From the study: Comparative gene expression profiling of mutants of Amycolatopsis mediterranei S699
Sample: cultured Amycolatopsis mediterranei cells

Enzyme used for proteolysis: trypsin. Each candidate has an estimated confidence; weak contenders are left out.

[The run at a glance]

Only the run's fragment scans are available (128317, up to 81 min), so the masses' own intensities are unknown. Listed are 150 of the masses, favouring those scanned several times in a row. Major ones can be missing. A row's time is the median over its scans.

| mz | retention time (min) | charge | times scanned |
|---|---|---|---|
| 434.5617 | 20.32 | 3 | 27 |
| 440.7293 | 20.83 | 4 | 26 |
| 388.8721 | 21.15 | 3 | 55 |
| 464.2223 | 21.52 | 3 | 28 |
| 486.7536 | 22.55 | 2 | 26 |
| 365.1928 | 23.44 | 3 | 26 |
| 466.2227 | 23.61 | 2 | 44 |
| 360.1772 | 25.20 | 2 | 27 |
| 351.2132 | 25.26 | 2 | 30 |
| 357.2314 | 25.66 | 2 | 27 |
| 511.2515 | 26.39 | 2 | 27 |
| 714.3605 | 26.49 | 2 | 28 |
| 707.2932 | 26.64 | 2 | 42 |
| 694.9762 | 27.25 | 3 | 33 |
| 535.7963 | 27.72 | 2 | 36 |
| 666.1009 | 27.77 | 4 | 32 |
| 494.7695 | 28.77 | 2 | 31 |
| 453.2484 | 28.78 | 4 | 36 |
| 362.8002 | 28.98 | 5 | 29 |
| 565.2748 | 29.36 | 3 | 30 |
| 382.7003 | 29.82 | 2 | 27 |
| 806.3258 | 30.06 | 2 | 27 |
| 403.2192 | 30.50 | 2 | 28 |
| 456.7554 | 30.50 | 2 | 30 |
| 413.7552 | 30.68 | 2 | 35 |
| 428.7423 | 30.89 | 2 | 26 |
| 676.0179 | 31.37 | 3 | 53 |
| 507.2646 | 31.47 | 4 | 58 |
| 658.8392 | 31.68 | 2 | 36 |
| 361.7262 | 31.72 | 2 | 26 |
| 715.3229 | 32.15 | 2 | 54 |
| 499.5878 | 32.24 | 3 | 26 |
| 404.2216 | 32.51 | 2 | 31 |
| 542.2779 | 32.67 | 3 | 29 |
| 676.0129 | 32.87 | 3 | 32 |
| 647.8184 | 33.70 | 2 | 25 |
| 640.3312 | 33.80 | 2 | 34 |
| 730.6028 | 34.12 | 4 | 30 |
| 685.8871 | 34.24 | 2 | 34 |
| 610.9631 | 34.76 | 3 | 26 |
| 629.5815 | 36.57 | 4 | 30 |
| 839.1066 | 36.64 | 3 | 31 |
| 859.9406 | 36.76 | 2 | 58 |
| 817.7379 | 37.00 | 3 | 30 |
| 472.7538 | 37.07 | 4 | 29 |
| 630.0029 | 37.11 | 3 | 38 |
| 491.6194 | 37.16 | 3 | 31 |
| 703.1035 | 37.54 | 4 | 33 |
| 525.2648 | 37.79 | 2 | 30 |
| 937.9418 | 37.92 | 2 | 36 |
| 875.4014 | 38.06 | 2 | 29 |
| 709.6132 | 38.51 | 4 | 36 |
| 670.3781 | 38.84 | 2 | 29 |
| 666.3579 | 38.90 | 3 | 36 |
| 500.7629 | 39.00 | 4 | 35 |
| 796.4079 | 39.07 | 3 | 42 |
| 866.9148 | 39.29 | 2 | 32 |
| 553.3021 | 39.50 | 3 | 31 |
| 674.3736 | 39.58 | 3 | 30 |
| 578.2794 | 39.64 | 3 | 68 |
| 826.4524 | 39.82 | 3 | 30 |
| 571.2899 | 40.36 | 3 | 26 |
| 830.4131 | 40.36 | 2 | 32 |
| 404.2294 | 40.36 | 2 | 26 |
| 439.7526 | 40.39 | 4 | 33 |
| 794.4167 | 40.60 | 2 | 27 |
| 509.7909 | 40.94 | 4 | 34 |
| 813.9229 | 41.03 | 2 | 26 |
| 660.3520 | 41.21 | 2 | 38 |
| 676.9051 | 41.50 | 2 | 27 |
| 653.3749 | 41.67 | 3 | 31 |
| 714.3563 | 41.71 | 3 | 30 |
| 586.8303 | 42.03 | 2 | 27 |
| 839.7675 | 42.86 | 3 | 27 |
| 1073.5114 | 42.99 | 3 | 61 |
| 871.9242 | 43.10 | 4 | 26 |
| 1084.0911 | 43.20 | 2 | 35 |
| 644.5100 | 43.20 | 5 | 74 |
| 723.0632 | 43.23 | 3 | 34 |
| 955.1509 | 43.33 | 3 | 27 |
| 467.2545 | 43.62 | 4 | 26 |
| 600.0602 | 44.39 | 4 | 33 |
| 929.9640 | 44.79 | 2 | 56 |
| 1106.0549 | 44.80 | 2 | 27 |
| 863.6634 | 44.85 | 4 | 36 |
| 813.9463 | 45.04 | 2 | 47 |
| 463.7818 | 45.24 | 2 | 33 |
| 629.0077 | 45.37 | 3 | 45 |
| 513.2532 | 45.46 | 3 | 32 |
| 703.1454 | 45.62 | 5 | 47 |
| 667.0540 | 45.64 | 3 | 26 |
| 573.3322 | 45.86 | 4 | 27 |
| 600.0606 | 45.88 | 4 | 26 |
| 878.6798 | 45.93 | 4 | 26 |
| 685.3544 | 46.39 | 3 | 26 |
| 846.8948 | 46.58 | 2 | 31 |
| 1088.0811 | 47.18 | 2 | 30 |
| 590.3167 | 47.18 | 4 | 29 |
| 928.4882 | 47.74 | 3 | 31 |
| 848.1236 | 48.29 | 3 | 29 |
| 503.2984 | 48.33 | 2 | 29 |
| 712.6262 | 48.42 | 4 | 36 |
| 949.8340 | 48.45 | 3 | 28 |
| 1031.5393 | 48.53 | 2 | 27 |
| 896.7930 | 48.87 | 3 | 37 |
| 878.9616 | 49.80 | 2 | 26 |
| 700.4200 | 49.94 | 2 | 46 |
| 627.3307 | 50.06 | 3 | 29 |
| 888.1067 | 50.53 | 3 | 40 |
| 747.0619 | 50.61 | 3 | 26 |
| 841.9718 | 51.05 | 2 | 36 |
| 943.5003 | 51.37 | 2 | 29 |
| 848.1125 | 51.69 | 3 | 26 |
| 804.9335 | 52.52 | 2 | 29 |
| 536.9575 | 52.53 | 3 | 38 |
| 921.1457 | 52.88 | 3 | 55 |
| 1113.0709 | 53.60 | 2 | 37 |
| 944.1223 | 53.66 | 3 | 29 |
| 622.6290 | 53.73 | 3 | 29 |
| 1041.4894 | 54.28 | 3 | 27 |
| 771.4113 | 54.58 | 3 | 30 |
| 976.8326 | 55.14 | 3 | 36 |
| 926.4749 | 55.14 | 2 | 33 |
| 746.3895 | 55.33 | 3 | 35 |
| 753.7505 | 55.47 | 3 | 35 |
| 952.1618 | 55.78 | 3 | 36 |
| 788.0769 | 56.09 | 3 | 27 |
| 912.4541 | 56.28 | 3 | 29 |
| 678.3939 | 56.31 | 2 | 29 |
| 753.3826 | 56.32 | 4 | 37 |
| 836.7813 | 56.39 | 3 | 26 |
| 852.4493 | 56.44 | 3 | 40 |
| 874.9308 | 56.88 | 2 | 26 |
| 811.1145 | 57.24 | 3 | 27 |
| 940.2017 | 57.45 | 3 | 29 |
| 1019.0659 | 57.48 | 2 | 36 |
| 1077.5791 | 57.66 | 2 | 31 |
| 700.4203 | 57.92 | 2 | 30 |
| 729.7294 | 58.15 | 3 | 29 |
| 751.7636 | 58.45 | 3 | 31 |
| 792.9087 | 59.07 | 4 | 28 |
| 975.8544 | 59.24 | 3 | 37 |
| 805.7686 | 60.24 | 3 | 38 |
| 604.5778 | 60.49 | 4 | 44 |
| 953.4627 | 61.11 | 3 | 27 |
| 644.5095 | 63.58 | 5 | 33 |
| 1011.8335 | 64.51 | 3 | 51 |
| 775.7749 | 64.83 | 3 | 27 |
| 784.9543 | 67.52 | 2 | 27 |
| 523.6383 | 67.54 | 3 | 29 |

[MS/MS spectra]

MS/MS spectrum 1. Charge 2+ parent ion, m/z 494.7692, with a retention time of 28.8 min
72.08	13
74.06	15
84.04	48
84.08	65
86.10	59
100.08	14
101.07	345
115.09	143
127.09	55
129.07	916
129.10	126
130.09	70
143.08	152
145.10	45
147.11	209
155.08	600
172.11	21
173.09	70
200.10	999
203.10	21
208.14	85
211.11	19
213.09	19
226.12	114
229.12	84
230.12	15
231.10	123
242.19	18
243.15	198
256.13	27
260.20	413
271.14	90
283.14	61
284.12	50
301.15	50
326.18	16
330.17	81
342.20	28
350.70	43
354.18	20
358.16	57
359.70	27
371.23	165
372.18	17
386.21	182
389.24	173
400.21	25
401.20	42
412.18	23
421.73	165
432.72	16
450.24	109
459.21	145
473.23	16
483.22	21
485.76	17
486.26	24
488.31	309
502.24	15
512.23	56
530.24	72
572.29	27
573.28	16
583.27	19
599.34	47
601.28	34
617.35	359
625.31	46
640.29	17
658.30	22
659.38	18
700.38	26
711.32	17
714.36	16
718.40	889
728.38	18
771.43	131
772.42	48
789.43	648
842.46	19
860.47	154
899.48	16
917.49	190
Candidate peptides: {"AGAATEVELK": "99%"}
From: Chaperonin GroEL (groEL, A0A9R0UDX7)
Peak assignments:
ion	m/z
V immonium	72.08
T immonium	74.06
E-H2O immonium	84.04
K-NH3 immonium	84.08
L/I immonium	86.10
a2	101.07
int AA-CO	115.09
b2	129.07
y1-H2O	129.10
y1-NH3	130.09
int AA	143.08
int AT-CO	145.10
y1	147.11
int AT-H2O	155.08
a3	172.11
int AT	173.09
b3	200.10
int TE-CO	203.10
int EV-H2O	211.11
int TE-H2O	213.09
int EV	229.12
int TE	231.10
y2-H2O	242.19
a4	243.15
y2	260.20
b4	271.14
int GAAT	301.15
int TEV	330.17
int VEL	342.20
y6-H2O++	350.70
b5-H2O	354.18
int EVE	358.16
y6++	359.70
y3-H2O	371.23
y7-H2O++	386.21
y3	389.24
int ATEV	401.20
y8-H2O++	421.73
y9-H2O++	450.24
int TEVE	459.21
b6-H2O	483.22
prec-H2O++	485.76
prec-NH3++	486.26
y4	488.31
y5-H2O	599.34
y5	617.35
y6-H2O	700.38
y6	718.40
y7-H2O	771.43
y7	789.43
y8-H2O	842.46
y8	860.47
y9-H2O	899.48
y9	917.49

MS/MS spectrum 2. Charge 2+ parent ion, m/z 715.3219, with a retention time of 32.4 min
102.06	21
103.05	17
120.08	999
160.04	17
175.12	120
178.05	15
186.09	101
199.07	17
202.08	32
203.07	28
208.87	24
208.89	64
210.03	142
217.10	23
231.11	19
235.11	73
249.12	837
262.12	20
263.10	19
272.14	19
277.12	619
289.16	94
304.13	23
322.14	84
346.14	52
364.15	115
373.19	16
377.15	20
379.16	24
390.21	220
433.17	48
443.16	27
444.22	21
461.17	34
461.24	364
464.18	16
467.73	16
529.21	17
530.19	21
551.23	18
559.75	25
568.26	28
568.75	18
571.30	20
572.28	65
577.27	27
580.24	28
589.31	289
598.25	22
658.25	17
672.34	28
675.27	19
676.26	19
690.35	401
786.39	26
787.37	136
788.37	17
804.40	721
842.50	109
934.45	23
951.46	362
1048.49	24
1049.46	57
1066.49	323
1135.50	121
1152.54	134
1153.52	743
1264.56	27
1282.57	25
Candidate peptides: {"FESN(deam)FNTQATNR": "99%"}
From: Lysozyme C (LYZ, P00698, Gallus gallus), a common contaminant
Peak assignments:
ion	m/z
E immonium	102.06
F immonium	120.08
y1	175.12
int SN(deam)	203.07
int N(deam)F-CO	235.11
a2	249.12
int FN	262.12
int N(deam)F	263.10
y2-NH3	272.14
b2	277.12
y2	289.16
b3-H2O	346.14
b3	364.15
y3	390.21
y4-NH3	444.22
y4	461.24
int SN(deam)FN	464.18
y8-NH3++	467.73
y10-H2O++	568.26
y10-NH3++	568.75
y5-H2O	571.30
y5-NH3	572.28
y10++	577.27
y5	589.31
y6-H2O	672.34
y6	690.35
y7-H2O	786.39
y7-NH3	787.37
y7	804.40
y8-NH3	934.45
y8	951.46
y9-H2O	1048.49
y9-NH3	1049.46
y9	1066.49
y10-H2O	1135.50
y10	1153.52
y11-H2O	1264.56
y11	1282.57

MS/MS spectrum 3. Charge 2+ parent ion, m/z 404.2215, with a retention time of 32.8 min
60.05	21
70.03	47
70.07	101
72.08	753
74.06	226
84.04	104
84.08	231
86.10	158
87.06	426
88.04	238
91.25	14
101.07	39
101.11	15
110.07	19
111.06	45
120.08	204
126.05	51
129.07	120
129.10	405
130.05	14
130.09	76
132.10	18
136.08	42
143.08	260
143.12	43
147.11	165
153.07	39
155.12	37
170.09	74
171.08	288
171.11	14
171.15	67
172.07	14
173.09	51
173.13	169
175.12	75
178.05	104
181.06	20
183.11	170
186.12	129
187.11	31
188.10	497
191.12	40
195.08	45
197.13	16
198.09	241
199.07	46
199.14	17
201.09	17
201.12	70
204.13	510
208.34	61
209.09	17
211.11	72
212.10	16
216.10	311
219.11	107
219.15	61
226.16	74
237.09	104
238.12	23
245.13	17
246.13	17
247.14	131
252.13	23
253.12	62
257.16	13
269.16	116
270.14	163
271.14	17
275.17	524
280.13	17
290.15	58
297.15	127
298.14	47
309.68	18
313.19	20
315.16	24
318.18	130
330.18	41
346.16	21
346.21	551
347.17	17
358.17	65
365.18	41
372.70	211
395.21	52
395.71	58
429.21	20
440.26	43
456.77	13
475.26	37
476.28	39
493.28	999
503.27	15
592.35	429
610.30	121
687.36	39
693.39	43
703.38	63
Candidate peptides: {"NTVFAAGK": "99%"}
From: Glutamine synthetase (RAM_06235, A0A9R0NSC7)
Peak assignments:
ion	m/z
V immonium	72.08
T immonium	74.06
K-NH3 immonium	84.08
a1	87.06
int AG-CO	101.07
K immonium	101.11
F immonium	120.08
int AG	129.07
y1-H2O	129.10
y1-NH3	130.09
int AA	143.08
y1	147.11
int TV-CO	173.13
int TV-H2O	183.11
y2-H2O	186.12
y2-NH3	187.11
a2	188.10
int FA-CO	191.12
b2-H2O	198.09
b2-NH3	199.07
int TV	201.12
y2	204.13
b2	216.10
int FA	219.11
y5++	247.14
y3-H2O	257.16
y3	275.17
int FAA	290.15
b3-H2O	297.15
b3-NH3	298.14
b3	315.16
int VFA	318.18
y4	346.21
int FAAG	347.17
prec-H2O++	395.21
prec-NH3++	395.71
y5	493.28
y6	592.35
y7	693.39

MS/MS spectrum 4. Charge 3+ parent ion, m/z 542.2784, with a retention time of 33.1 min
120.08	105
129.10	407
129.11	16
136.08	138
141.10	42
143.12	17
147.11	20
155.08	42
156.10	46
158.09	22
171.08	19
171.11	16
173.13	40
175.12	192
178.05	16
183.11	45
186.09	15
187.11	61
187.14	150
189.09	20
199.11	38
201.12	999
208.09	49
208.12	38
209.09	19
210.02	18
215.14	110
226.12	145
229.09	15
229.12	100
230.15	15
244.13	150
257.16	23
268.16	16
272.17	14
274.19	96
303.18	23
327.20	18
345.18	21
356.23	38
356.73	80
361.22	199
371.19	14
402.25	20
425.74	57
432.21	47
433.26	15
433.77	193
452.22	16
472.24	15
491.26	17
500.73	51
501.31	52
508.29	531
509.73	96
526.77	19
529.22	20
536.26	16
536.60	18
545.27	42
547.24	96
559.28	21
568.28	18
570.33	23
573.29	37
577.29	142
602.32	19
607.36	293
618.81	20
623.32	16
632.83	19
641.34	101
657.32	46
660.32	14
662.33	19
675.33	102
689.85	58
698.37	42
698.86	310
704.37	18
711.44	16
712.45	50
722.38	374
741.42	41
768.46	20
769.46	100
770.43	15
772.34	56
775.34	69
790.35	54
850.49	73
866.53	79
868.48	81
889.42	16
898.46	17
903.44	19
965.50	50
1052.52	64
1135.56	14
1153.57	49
Candidate peptides: {"DIDKTSDKDVFSVR": "99%"}
From: DNA-directed RNA polymerase subunit beta (rpoB, Q9L637)
Peak assignments:
ion	m/z
F immonium	120.08
R immonium	129.11
y1-NH3	158.09
int TS-H2O	171.08
y1	175.12
int SV	187.11
int TS	189.09
a2	201.12
b2	229.12
int KT	230.15
int DK	244.13
y2-NH3	257.16
y2	274.19
int DKT	345.18
y3	361.22
y7++	425.74
int DKTS	432.21
b8++	452.22
b4	472.24
y4-NH3	491.26
b9-H2O++	500.73
y4	508.29
b9++	509.73
y9++	526.77
prec-H2O+++	536.26
prec-NH3+++	536.60
b10++	559.28
y10-H2O++	568.28
b5	573.29
y10++	577.29
y5	607.36
y11-NH3++	632.83
y11++	641.34
b6	660.32
y12-H2O++	689.85
y12++	698.86
y6-H2O	704.37
y6	722.38
b7	775.34
y7	850.49
b8	903.44
y8	965.50
y9	1052.52
y10-H2O	1135.56
y10	1153.57

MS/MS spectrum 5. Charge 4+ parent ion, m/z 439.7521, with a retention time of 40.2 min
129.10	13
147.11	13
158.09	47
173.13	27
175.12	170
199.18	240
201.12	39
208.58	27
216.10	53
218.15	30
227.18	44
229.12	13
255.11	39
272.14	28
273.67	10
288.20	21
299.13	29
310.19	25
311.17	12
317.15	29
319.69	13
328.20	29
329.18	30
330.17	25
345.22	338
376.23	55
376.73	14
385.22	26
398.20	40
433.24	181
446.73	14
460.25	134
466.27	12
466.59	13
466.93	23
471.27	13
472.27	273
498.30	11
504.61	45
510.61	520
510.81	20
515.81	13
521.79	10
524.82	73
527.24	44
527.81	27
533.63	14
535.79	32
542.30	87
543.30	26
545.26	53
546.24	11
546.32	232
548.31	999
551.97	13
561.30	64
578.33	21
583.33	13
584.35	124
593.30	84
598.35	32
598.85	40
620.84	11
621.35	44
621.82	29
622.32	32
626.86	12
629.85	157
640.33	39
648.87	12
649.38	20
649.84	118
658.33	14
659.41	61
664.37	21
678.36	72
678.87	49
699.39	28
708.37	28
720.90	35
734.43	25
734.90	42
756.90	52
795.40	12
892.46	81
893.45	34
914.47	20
Candidate peptides: {"LIDRPLRPSFTDGLR": "99%"}
From: Polyribonucleotide nucleotidyltransferase (pnp, A0A9R0UBP2)
Peak assignments:
ion	m/z
y1-NH3	158.09
y1	175.12
a2	199.18
int ID-CO	201.12
b2	227.18
int ID	229.12
int DR	272.14
y2	288.20
y3-NH3	328.20
y3	345.22
int IDR	385.22
y7++	398.20
y8++	446.73
y4	460.25
y12+++	472.27
b4	498.30
y13+++	510.61
b9-H2O++	515.81
b9++	524.82
y14+++	548.31
y5	561.30
b5-NH3	578.33
b10++	598.35
b10++ iso1	598.85
y11-H2O++	620.84
y11++	629.85
b11++	648.87
y12-NH3++	699.39
b13++	734.90
y13-NH3++	756.90
y7	795.40
y8	892.46
Apparently also in the isolation window: SQTVEIIISQAK, charge 3, m/z 439.58; its peaks: y1 147.11, b2 216.10, y2 218.15, b3 317.15, y4 433.24, b5 545.26, y5 546.32

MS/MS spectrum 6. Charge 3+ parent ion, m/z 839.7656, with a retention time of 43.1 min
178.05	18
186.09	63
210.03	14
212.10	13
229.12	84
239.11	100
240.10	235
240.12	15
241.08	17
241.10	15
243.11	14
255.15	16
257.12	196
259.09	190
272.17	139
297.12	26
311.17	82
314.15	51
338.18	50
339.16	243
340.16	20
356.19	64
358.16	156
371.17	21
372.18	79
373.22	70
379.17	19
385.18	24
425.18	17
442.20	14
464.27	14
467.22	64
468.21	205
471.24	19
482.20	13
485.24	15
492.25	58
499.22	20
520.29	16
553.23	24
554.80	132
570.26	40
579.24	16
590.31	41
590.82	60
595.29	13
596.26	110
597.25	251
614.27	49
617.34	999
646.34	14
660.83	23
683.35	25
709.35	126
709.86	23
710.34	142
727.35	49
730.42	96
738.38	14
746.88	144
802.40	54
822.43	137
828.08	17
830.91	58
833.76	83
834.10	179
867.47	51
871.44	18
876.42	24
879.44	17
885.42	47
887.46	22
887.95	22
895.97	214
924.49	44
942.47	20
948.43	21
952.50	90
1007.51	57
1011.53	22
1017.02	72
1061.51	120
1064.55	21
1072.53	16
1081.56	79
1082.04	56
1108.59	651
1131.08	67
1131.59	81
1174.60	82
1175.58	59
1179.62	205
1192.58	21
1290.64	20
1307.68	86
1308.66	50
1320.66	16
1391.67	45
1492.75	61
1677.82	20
Candidate peptides: {"QQVEEIIGQGQQAPSGHIPFTPR": "99%"}
From: ATP-dependent Clp protease ATP-binding subunit ClpC (RAM_44790, A0A9R0P745)
Peak assignments:
ion	m/z
int GQ	186.09
int VE	229.12
b2-H2O	239.11
b2-NH3	240.10
int EE-H2O	241.08
int GQG	243.11
y2-NH3	255.15
b2	257.12
int EE	259.09
y2	272.17
int QGQ	314.15
b3-H2O	338.18
b3-NH3	339.16
b3	356.19
int VEE	358.16
int GQGQ	371.17
y3	373.22
int PSGH	379.17
int GQQA	385.18
int QGQQ	442.20
b4-H2O	467.22
b4-NH3	468.21
int VEEI	471.24
int PSGHI	492.25
y4	520.29
y10++	554.80
y11++	590.31
y11++ iso1	590.82
b5-H2O	596.26
b5-NH3	597.25
b5	614.27
y5	617.34
b6-H2O	709.35
y13-NH3++	709.86
b6-NH3	710.34
b6	727.35
y6	730.42
y14-NH3++	738.38
y14++	746.88
y15-NH3++	802.40
b7-H2O	822.43
y16-NH3++	830.91
prec-H2O+++	833.76
prec-NH3+++	834.10
y7	867.47
b8-H2O	879.44
b17-H2O++	885.42
y17-NH3++	887.46
y17++	895.97
y8	924.49
b18-NH3++	942.47
y18++	952.50
b9-H2O	1007.51
y9	1011.53
y19++	1017.02
b10-H2O	1064.55
y20-H2O++	1072.53
y20++	1081.56
y10	1108.59
y21++	1131.08
y11	1179.62
b11-H2O	1192.58
y12-NH3	1290.64
y12	1307.68
b12-H2O	1320.66
b13-H2O	1391.67
y14	1492.75
y16	1677.82

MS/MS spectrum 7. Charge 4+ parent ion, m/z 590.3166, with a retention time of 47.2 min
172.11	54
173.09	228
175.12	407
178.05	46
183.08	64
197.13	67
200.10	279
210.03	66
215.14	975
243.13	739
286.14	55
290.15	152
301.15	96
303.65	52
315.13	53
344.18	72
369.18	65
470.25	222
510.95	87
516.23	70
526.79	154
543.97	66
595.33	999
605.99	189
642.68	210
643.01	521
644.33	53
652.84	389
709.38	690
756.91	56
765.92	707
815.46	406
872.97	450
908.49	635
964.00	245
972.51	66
Candidate peptides: {"LETAQADVLLDHLGPIRPEDR": "99%"}
From: Methyltransferase (RAM_16485, A0A9R0NWE2)
Peak assignments:
ion	m/z
int AQ-CO	172.11
int TA	173.09
y1	175.12
int AQ	200.10
a2	215.14
b2	243.13
int ADV	286.14
y2	290.15
int TAQ	301.15
int QAD	315.13
b3	344.18
y8++	470.25
y13+++	510.95
y4	516.23
y9++	526.79
y14+++	543.97
y10++	595.33
y16+++	605.99
y11-NH3++	644.33
y11++	652.84
y12++	709.38
y13-H2O++	756.91
y13++	765.92
y14++	815.46
y15++	872.97
y16++	908.49
y17-NH3++	964.00
y17++	972.51

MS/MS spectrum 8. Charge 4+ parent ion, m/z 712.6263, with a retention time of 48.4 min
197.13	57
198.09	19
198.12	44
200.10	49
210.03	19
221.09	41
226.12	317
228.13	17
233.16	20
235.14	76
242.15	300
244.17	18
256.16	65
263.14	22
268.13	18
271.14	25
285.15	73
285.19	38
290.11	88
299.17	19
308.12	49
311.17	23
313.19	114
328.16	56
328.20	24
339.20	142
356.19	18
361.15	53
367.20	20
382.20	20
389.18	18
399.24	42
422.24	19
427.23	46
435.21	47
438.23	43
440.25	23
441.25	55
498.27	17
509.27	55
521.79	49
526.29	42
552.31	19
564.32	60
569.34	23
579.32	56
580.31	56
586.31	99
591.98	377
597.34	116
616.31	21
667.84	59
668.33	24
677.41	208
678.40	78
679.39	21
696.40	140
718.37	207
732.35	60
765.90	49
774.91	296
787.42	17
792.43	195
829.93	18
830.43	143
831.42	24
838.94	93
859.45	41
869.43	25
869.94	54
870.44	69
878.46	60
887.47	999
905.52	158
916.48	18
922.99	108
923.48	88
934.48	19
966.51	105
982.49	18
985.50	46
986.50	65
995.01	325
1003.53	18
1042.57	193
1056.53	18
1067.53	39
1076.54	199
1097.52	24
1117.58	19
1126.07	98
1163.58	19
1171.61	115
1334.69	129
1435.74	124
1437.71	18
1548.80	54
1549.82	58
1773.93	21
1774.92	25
Candidate peptides: {"GLAAQGVVYGSAPQLTYEHLDLNFKR": "99%"}
From: Dipeptide/oligopeptide ABC transporter periplasmic protein (RAM_41245, A0A9R0P5V1)
Peak assignments:
ion	m/z
int PQ-CO	198.12
int AQ	200.10
int YG	221.09
int PQ	226.12
int LN	228.13
int VY-CO	235.14
b3	242.15
int LAA	256.16
int VY	263.14
int AAQ	271.14
int QGV	285.15
a4	285.19
int YGS-H2O	290.11
int YGS	308.12
b4	313.19
int AAQG	328.16
y5++	339.20
int AQGV	356.19
int PQLT	440.25
b5	441.25
b6	498.27
y8++	521.79
y4	564.32
a7	569.34
b7-H2O	579.32
b7-NH3	580.31
y9++	586.31
y14+++	591.98
b7	597.34
y10++	667.84
y5	677.41
b8-H2O	678.40
b8-NH3	679.39
b8	696.40
y11++	718.37
y12-H2O++	765.90
y12++	774.91
y6	792.43
y13-H2O++	829.93
y13-NH3++	830.43
y13++	838.94
b9	859.45
y14-H2O++	878.46
y14++	887.47
y7	905.52
b10	916.48
y15++	922.99
y16++	966.51
b11-H2O	985.50
b11-NH3	986.50
y17++	995.01
b11	1003.53
y8	1042.57
b12-H2O	1056.53
y18-H2O++	1067.53
y18++	1076.54
y19-NH3++	1117.58
y19++	1126.07
b13	1171.61
y10	1334.69
y11	1435.74
y12	1548.80
y14	1773.93
y14 iso1	1774.92

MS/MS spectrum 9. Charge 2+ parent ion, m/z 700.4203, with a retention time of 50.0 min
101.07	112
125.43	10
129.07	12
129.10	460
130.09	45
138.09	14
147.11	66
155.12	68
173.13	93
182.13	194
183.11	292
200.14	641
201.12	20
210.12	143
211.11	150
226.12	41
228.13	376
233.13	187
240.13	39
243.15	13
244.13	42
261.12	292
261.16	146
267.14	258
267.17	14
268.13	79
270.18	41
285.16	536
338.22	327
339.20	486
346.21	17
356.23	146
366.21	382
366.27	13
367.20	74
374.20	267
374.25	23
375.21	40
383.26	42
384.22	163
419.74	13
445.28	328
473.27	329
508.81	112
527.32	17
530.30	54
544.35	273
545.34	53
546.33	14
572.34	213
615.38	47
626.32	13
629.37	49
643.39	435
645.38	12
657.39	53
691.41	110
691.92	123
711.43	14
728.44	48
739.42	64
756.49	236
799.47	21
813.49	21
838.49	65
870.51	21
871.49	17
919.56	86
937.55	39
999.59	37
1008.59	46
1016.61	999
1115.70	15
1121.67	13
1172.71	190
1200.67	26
Candidate peptides: {"QVGVPYIVVALNK": "99%"}
From: Elongation factor Tu (tuf, A0A9R0NR97)
Peak assignments:
ion	m/z
a1	101.07
y1-H2O	129.10
y1-NH3	130.09
y1	147.11
a2	200.14
b2-H2O	210.12
b2-NH3	211.11
b2	228.13
int PY-CO	233.13
y2-H2O	243.15
y2-NH3	244.13
int PY	261.12
y2	261.16
b3-H2O	267.14
b3-NH3	268.13
int VVA	270.18
b3	285.16
y3-H2O	356.23
b4-H2O	366.21
b4-NH3	367.20
int IVVA	383.26
b4	384.22
y4	445.28
int VPYI	473.27
y9++	508.81
y5-NH3	527.32
y5	544.35
int PYIVV	572.34
b6-H2O	626.32
prec-H2O++	691.41
prec-NH3++	691.92
b7-H2O	739.42
y7	756.49
b8-H2O	838.49
y8	919.56
b9-H2O	937.55
y9-NH3	999.59
b10-H2O	1008.59
y9	1016.61
y10	1115.70
b11-H2O	1121.67
y11	1172.71

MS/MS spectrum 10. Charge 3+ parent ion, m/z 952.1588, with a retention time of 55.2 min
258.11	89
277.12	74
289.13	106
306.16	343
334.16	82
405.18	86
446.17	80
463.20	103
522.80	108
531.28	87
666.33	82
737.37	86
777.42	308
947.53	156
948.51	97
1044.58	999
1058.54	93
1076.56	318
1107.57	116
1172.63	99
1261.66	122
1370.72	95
Candidate peptides: {"WFEQLPVGGHFAALEQPGLFVEQVR": "90%"}
From: Microsomal epoxide hydrolase (RAM_40085, A0A9R0UD15)
Peak assignments:
ion	m/z
int EQ	258.11
int FE	277.12
a2	306.16
b2	334.16
b3	463.20
y9++	522.80
y4	531.28
y6	777.42
y8	947.53
y9	1044.58
y10	1172.63

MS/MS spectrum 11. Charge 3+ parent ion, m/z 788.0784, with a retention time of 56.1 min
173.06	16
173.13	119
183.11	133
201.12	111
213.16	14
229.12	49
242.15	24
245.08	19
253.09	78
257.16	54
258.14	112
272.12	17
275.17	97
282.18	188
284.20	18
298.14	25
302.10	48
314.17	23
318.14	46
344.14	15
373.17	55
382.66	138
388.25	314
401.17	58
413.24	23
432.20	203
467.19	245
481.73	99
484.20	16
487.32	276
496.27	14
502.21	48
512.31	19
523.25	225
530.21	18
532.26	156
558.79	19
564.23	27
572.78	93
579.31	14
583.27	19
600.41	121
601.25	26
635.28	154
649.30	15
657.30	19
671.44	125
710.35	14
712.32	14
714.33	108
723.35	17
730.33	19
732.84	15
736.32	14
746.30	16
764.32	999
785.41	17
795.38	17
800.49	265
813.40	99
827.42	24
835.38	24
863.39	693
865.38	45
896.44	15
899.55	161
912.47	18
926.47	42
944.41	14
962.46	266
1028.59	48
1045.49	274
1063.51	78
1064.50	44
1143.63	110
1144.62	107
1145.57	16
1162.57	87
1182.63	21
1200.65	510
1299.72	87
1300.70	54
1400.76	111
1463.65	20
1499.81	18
Candidate peptides: {"HDVDPAEVVTVGDEVEALVLQK": "99%"}
From: Small ribosomal subunit protein bS1 (rpsA, A0A9R0UBF5)
Peak assignments:
ion	m/z
int GD	173.06
int VT-CO	173.13
int VT-H2O	183.11
int VT	201.12
int LV	213.16
int EV	229.12
int LQ	242.15
int DE	245.08
b2	253.09
y2-H2O	257.16
y2-NH3	258.14
int VGD	272.12
y2	275.17
int ALV	284.20
int PAE	298.14
int GDE	302.10
int EAL	314.17
b6++	318.14
int DEV	344.14
int TVGD	373.17
b7++	382.66
y3	388.25
int VGDE	401.17
int VEAL	413.24
b8++	432.20
b4	467.19
b9++	481.73
y4	487.32
int PAEVV	496.27
b10-H2O++	523.25
b10++	532.26
b5	564.23
b11-H2O++	572.78
y5	600.41
b6	635.28
y6	671.44
b7	764.32
y7	800.49
b8	863.39
y8	899.55
b9	962.46
y9	1028.59
b10-H2O	1045.49
b10	1063.51
y10	1143.63
b11	1162.57
y11-H2O	1182.63
y11	1200.65
y12	1299.72
y13	1400.76
b14	1463.65

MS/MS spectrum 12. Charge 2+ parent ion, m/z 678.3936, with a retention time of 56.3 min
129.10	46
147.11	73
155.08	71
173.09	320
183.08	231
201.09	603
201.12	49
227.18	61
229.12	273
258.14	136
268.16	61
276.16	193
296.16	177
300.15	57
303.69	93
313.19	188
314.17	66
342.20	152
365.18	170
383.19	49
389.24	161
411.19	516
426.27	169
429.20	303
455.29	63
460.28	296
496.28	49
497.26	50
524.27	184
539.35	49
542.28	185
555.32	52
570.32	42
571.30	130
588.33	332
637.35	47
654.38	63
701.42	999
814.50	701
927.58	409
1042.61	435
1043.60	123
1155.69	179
Candidate peptides: {"EALDLILQAIEK": "99%"}
From: Enolase (eno, A0A9R0UDF2)
Peak assignments:
ion	m/z
y1-H2O	129.10
y1	147.11
a2	173.09
b2-H2O	183.08
b2	201.09
int LD-CO	201.12
int LI	227.18
int LD	229.12
y2-H2O	258.14
y2	276.16
b3-H2O	296.16
int ALD	300.15
int LQA	313.19
b3	314.17
int LDL	342.20
y3	389.24
b4-H2O	411.19
int ILQA	426.27
b4	429.20
y8-H2O++	455.29
y4	460.28
b5-H2O	524.27
b5	542.28
y5-H2O	570.32
y5-NH3	571.30
y5	588.33
b6-H2O	637.35
y6	701.42
y7	814.50
y8	927.58
y9	1042.61
y10	1155.69

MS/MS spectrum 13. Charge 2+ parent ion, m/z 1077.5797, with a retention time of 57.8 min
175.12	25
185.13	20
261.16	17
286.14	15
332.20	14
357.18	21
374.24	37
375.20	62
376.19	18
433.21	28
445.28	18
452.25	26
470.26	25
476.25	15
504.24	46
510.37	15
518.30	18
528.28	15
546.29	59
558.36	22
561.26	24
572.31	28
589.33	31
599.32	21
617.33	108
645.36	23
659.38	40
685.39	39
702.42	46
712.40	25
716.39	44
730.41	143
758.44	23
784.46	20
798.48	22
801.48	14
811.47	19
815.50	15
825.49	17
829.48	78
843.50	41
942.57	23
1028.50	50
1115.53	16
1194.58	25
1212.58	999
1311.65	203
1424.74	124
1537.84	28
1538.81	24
Candidate peptides: {"LALGDFLLVPSPAGLEADAER": "99%"}
From: 27-O-demethylrifamycin SV methyltransferase (RAM_03320, G0FUS0)
Peak assignments:
ion	m/z
y1	175.12
b2	185.13
int FL	261.16
int LGD	286.14
int ALGD	357.18
int FLL	374.24
y3	375.20
int LGDF	433.21
b5-H2O	452.25
b5	470.26
y5	561.26
a6	589.33
b6-H2O	599.32
b6	617.33
a7	702.42
b7-H2O	712.40
b7	730.41
a8	815.50
b8-H2O	825.49
b8	843.50
b9	942.57
y10	1028.50
y11	1115.53
y12-H2O	1194.58
y12	1212.58
y13	1311.65
y14	1424.74
y15	1537.84

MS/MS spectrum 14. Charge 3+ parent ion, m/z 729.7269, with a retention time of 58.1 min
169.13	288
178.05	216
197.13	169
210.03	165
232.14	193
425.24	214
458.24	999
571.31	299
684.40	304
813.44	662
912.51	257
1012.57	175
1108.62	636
Candidate peptides: {"LAELADFYGVPVVELLPEGR": "90%"}
From: XRE family transcriptional regulator (RAM_13950, A0A9R0U857)
Peak assignments:
ion	m/z
int VP-CO	169.13
int VP	197.13
y2	232.14
int PVVE	425.24
y4	458.24
y5	571.31
y6	684.40
y7	813.44
y8	912.51
y10	1108.62

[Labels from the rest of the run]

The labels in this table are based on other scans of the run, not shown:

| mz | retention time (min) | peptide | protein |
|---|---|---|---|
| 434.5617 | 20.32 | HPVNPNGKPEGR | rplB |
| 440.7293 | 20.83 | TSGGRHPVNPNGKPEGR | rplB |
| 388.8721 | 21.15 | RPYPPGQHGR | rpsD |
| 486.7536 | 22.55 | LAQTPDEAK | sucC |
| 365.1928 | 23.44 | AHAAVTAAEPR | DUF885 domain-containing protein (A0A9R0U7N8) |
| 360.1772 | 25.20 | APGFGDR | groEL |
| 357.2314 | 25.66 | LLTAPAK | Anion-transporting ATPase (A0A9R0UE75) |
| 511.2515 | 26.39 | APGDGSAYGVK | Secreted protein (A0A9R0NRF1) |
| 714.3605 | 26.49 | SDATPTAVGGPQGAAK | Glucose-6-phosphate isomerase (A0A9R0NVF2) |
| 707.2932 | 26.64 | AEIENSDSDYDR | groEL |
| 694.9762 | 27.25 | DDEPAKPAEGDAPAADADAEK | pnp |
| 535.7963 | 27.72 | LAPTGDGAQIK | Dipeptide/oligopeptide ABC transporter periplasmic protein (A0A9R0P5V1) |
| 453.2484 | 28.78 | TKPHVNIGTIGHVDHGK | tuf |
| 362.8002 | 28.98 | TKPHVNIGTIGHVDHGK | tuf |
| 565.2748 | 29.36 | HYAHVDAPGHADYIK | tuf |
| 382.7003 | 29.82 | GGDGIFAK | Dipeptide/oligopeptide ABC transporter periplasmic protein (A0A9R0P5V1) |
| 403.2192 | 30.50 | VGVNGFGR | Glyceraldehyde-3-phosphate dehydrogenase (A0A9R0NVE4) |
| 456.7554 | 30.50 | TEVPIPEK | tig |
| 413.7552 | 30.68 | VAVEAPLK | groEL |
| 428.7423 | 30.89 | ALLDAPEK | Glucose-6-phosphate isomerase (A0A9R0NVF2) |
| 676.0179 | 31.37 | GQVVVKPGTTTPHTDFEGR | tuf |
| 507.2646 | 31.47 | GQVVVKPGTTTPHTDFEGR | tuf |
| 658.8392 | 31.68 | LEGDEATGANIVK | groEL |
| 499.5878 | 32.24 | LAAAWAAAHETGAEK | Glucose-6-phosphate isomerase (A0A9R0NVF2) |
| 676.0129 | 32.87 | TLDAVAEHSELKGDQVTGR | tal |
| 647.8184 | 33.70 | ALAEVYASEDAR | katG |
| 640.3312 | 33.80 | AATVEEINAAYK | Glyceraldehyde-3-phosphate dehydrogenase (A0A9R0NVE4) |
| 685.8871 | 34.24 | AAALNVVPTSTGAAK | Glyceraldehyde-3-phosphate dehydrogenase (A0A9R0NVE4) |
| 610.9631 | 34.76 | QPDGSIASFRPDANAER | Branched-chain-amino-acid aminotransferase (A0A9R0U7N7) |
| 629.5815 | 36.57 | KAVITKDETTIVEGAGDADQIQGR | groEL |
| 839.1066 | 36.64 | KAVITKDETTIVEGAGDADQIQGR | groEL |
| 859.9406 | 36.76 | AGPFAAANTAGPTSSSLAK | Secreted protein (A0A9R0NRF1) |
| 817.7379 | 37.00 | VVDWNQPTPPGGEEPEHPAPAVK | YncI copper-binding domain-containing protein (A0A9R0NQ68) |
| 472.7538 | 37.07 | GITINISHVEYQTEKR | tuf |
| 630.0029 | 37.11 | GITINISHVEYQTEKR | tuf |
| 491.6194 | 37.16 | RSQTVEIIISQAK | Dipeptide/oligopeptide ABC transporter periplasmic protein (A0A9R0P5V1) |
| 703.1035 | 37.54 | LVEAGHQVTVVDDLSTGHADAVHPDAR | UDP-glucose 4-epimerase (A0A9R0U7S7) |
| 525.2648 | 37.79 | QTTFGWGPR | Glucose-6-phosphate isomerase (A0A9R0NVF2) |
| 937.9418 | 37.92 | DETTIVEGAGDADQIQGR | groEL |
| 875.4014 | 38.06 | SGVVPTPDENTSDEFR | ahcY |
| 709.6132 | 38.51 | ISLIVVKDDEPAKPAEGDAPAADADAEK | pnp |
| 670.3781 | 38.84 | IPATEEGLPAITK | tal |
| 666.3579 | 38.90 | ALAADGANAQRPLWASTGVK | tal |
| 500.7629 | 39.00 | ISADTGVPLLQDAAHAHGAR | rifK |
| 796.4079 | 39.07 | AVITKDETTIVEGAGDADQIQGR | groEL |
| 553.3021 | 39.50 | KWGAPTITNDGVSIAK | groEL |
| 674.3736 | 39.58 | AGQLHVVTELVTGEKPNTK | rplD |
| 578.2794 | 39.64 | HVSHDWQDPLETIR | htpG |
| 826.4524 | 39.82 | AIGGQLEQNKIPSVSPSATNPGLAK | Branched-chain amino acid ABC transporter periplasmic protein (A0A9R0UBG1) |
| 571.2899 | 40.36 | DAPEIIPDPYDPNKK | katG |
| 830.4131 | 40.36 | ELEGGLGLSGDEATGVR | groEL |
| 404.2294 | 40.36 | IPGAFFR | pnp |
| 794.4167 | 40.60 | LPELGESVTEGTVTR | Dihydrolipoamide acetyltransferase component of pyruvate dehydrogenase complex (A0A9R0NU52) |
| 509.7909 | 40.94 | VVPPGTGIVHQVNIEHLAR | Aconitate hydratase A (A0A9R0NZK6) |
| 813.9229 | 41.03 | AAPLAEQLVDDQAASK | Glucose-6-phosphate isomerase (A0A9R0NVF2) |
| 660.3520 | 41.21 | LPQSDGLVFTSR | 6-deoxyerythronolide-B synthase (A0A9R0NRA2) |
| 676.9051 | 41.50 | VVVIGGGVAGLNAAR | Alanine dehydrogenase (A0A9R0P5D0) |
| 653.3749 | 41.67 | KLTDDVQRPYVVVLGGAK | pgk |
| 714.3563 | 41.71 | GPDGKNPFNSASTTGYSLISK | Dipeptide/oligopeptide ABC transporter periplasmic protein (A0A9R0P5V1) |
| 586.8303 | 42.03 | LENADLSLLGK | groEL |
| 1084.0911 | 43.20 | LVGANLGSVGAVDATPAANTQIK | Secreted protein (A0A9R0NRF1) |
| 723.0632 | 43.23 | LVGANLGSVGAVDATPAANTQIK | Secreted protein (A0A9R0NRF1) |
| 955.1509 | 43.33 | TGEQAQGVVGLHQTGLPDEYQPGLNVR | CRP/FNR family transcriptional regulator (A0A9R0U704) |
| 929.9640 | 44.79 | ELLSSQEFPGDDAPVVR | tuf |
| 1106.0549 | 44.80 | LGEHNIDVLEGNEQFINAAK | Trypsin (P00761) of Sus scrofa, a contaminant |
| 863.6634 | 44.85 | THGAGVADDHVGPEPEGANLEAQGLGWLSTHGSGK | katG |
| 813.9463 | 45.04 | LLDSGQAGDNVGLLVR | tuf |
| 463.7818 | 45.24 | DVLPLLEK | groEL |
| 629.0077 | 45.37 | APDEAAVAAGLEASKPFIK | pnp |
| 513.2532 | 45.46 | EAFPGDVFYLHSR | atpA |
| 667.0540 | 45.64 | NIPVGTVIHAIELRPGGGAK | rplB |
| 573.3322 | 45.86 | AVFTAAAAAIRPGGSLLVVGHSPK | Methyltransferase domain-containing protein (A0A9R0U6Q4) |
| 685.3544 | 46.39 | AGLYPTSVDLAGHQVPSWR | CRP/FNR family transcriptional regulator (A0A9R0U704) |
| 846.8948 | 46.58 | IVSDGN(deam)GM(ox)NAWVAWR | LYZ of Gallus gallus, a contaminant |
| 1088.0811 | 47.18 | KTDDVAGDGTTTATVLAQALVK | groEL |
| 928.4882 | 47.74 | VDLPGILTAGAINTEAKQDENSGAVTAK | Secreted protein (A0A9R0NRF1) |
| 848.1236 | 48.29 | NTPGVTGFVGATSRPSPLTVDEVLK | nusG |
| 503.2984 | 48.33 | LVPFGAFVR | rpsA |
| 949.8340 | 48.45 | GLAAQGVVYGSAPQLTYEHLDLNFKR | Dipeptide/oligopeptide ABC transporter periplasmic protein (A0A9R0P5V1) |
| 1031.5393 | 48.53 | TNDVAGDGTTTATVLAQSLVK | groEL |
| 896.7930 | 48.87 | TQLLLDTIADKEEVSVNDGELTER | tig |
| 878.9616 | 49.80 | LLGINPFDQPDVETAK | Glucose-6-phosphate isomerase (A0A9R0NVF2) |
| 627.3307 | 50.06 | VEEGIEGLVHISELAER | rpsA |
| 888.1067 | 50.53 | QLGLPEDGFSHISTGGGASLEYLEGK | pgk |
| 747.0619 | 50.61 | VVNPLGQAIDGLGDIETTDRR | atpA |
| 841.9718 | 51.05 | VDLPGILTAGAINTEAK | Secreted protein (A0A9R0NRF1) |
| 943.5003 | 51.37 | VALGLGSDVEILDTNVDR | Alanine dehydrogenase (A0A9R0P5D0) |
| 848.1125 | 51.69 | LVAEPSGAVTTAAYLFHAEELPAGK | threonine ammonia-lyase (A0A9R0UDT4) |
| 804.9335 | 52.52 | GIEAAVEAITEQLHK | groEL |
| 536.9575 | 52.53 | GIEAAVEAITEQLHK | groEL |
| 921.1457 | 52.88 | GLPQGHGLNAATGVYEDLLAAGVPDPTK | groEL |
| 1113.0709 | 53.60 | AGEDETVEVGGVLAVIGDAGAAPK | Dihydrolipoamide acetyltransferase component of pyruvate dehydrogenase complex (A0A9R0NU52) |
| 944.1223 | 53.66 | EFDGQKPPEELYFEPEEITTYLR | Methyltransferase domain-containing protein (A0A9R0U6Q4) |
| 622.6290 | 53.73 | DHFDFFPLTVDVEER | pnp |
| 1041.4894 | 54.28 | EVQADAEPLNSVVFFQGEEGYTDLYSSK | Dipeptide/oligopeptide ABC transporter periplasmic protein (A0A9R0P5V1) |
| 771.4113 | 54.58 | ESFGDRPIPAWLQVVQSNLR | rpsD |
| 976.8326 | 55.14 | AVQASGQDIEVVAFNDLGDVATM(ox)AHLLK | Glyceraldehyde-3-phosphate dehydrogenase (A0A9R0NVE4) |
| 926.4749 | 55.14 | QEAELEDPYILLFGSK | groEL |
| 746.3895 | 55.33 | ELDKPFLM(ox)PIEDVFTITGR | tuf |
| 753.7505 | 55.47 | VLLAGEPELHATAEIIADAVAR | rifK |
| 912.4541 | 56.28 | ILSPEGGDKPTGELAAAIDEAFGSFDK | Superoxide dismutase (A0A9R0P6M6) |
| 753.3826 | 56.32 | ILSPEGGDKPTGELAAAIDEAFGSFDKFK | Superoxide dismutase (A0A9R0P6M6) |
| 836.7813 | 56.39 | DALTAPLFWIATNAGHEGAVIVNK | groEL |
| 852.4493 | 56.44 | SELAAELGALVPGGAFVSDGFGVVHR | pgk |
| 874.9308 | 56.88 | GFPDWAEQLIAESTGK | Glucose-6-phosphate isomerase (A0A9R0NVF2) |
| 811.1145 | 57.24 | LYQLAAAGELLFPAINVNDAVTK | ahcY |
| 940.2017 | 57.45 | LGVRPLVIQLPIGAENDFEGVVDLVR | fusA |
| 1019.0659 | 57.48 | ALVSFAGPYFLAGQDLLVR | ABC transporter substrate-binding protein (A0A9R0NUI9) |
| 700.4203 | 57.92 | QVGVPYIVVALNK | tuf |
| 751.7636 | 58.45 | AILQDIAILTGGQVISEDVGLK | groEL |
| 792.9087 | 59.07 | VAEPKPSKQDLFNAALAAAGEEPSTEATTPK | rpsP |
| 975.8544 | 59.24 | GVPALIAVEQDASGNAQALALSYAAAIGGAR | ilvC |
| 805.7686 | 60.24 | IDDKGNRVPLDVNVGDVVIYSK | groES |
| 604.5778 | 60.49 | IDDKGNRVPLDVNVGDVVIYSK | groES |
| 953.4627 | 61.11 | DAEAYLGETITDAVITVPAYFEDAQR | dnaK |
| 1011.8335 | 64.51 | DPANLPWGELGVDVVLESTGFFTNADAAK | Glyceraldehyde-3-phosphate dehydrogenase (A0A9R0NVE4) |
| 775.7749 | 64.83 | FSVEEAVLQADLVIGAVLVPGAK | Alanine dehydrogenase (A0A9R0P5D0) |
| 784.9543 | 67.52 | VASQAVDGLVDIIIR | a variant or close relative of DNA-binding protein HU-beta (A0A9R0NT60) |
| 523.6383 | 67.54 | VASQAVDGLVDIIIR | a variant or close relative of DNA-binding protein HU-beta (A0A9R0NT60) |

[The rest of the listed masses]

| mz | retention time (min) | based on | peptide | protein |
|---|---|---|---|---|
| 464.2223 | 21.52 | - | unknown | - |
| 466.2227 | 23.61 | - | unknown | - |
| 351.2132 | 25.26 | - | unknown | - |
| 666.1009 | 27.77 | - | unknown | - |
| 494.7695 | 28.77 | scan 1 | AGAATEVELK | groEL |
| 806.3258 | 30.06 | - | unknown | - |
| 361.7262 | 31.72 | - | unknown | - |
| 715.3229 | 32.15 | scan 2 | FESN(deam)FNTQATNR | LYZ of Gallus gallus, a contaminant |
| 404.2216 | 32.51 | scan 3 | NTVFAAGK | Glutamine synthetase (A0A9R0NSC7) |
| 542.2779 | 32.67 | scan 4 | DIDKTSDKDVFSVR | rpoB |
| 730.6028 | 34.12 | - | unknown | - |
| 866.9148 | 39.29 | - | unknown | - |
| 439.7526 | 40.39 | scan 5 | LIDRPLRPSFTDGLR | pnp |
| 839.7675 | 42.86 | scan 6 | QQVEEIIGQGQQAPSGHIPFTPR | ATP-dependent Clp protease ATP-binding subunit ClpC (A0A9R0P745) |
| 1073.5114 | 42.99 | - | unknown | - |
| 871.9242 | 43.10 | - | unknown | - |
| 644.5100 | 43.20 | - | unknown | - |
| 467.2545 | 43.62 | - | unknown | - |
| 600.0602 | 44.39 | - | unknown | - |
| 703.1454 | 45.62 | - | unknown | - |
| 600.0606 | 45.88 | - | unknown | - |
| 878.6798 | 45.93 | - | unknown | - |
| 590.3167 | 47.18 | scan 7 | LETAQADVLLDHLGPIRPEDR | Methyltransferase (A0A9R0NWE2) |
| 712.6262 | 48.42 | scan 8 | GLAAQGVVYGSAPQLTYEHLDLNFKR | Dipeptide/oligopeptide ABC transporter periplasmic protein (A0A9R0P5V1) |
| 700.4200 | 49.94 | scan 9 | QVGVPYIVVALNK | tuf |
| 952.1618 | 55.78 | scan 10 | WFEQLPVGGHFAALEQPGLFVEQVR | Microsomal epoxide hydrolase (A0A9R0UD15) |
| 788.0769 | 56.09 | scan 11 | HDVDPAEVVTVGDEVEALVLQK | rpsA |
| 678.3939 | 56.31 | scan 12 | EALDLILQAIEK | eno |
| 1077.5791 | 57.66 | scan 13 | LALGDFLLVPSPAGLEADAER | RAM_03320 |
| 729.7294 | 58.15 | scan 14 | LAELADFYGVPVVELLPEGR | XRE family transcriptional regulator (A0A9R0U857) |
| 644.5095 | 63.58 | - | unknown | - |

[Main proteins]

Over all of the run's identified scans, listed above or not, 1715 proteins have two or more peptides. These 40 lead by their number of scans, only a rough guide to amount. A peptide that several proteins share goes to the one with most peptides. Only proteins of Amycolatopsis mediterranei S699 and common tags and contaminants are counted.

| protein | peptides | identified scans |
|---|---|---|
| Chaperonin GroEL (groEL, A0A9R0UDX7) | 65 | 2191 |
| Elongation factor Tu (tuf, A0A9R0NR97) | 46 | 1365 |
| Polyribonucleotide nucleotidyltransferase (pnp, A0A9R0UBP2) | 56 | 1120 |
| Glyceraldehyde-3-phosphate dehydrogenase (RAM_14220, A0A9R0NVE4) | 46 | 870 |
| Dipeptide/oligopeptide ABC transporter periplasmic protein (RAM_41245, A0A9R0P5V1) | 46 | 843 |
| Catalase-peroxidase (katG, A0A9R0NXZ1) | 46 | 735 |
| ATP-dependent Clp protease ATP-binding subunit ClpC (RAM_44790, A0A9R0P745) | 53 | 721 |
| Chaperonin GroEL (groEL, A0A9R0U687) | 48 | 720 |
| Trypsin (P00761, Sus scrofa), a common contaminant | 31 | 700 |
| DNA-directed RNA polymerase subunit beta' (rpoC, A0A9R0U633) | 72 | 687 |
| Lysozyme C (LYZ, P00698, Gallus gallus), a common contaminant | 18 | 659 |
| DNA-directed RNA polymerase subunit beta (rpoB, Q9L637) | 56 | 594 |
| Aconitate hydratase A (RAM_25225, A0A9R0NZK6) | 42 | 587 |
| Glucose-6-phosphate isomerase (RAM_14265, A0A9R0NVF2) | 34 | 587 |
| ATP synthase subunit alpha (atpA, A0A9R0P570) | 42 | 560 |
| Transaldolase (tal, A0A9R0NVB3) | 34 | 555 |
| Co-chaperonin GroES (groES, A0A9R0U660) | 25 | 554 |
| Phosphoglycerate kinase (pgk, A0A9R0NVD3) | 32 | 545 |
| Secreted protein (RAM_03835, A0A9R0NRF1) | 19 | 535 |
| Small ribosomal subunit protein bS1 (rpsA, A0A9R0UBF5) | 39 | 530 |
| Chaperone protein DnaK (dnaK, A0A9R0P7W7) | 42 | 503 |
| Keratin, type II cytoskeletal 1 (KRT1, P04264, Homo sapiens), a common contaminant | 54 | 475 |
| Trigger factor (tig, A0A9R0UC52) | 38 | 475 |
| CRP/FNR family transcriptional regulator (RAM_07715, A0A9R0U704) | 29 | 469 |
| ABC transporter substrate-binding protein (RAM_12015, A0A9R0NUI9) | 31 | 458 |
| Isocitrate dehydrogenase [NADP] (RAM_04255, A0A9R0U699) | 34 | 432 |
| Succinate--CoA ligase [ADP-forming] subunit beta (sucC, A0A9R0NRH5) | 29 | 421 |
| Transketolase (RAM_14275, A0A9R0NVE1) | 34 | 411 |
| DNA-directed RNA polymerase subunit alpha (rpoA, A0A9R0NRB7) | 31 | 411 |
| ATP synthase subunit beta (atpD, A0A9R0UD36) | 28 | 408 |
| Elongation factor G (fusA, A0A9R0NRC4) | 39 | 404 |
| Alpha-ketoglutarate decarboxylase (kgd, A0A9R0P5B5) | 48 | 392 |
| YncI copper-binding domain-containing protein (RAM_00475, A0A9R0NQ68) | 35 | 389 |
| Ketol-acid reductoisomerase (NADP(+)) (ilvC, A0A9R0NT84) | 28 | 377 |
| Enolase (eno, A0A9R0UDF2) | 27 | 377 |
| D-3-phosphoglycerate dehydrogenase (RAM_08605, A0A9R0U723) | 29 | 371 |
| Large ribosomal subunit protein uL2 (rplB, A0A9R0NRE5) | 24 | 370 |
| Ribonucleoside-diphosphate reductase (RAM_14635, A0A9R0U8C9) | 38 | 362 |
| 3-amino-5-hydroxybenzoate synthase (rifK, O52552) | 27 | 358 |
| Alanine dehydrogenase (RAM_40805, A0A9R0P5D0) | 19 | 357 |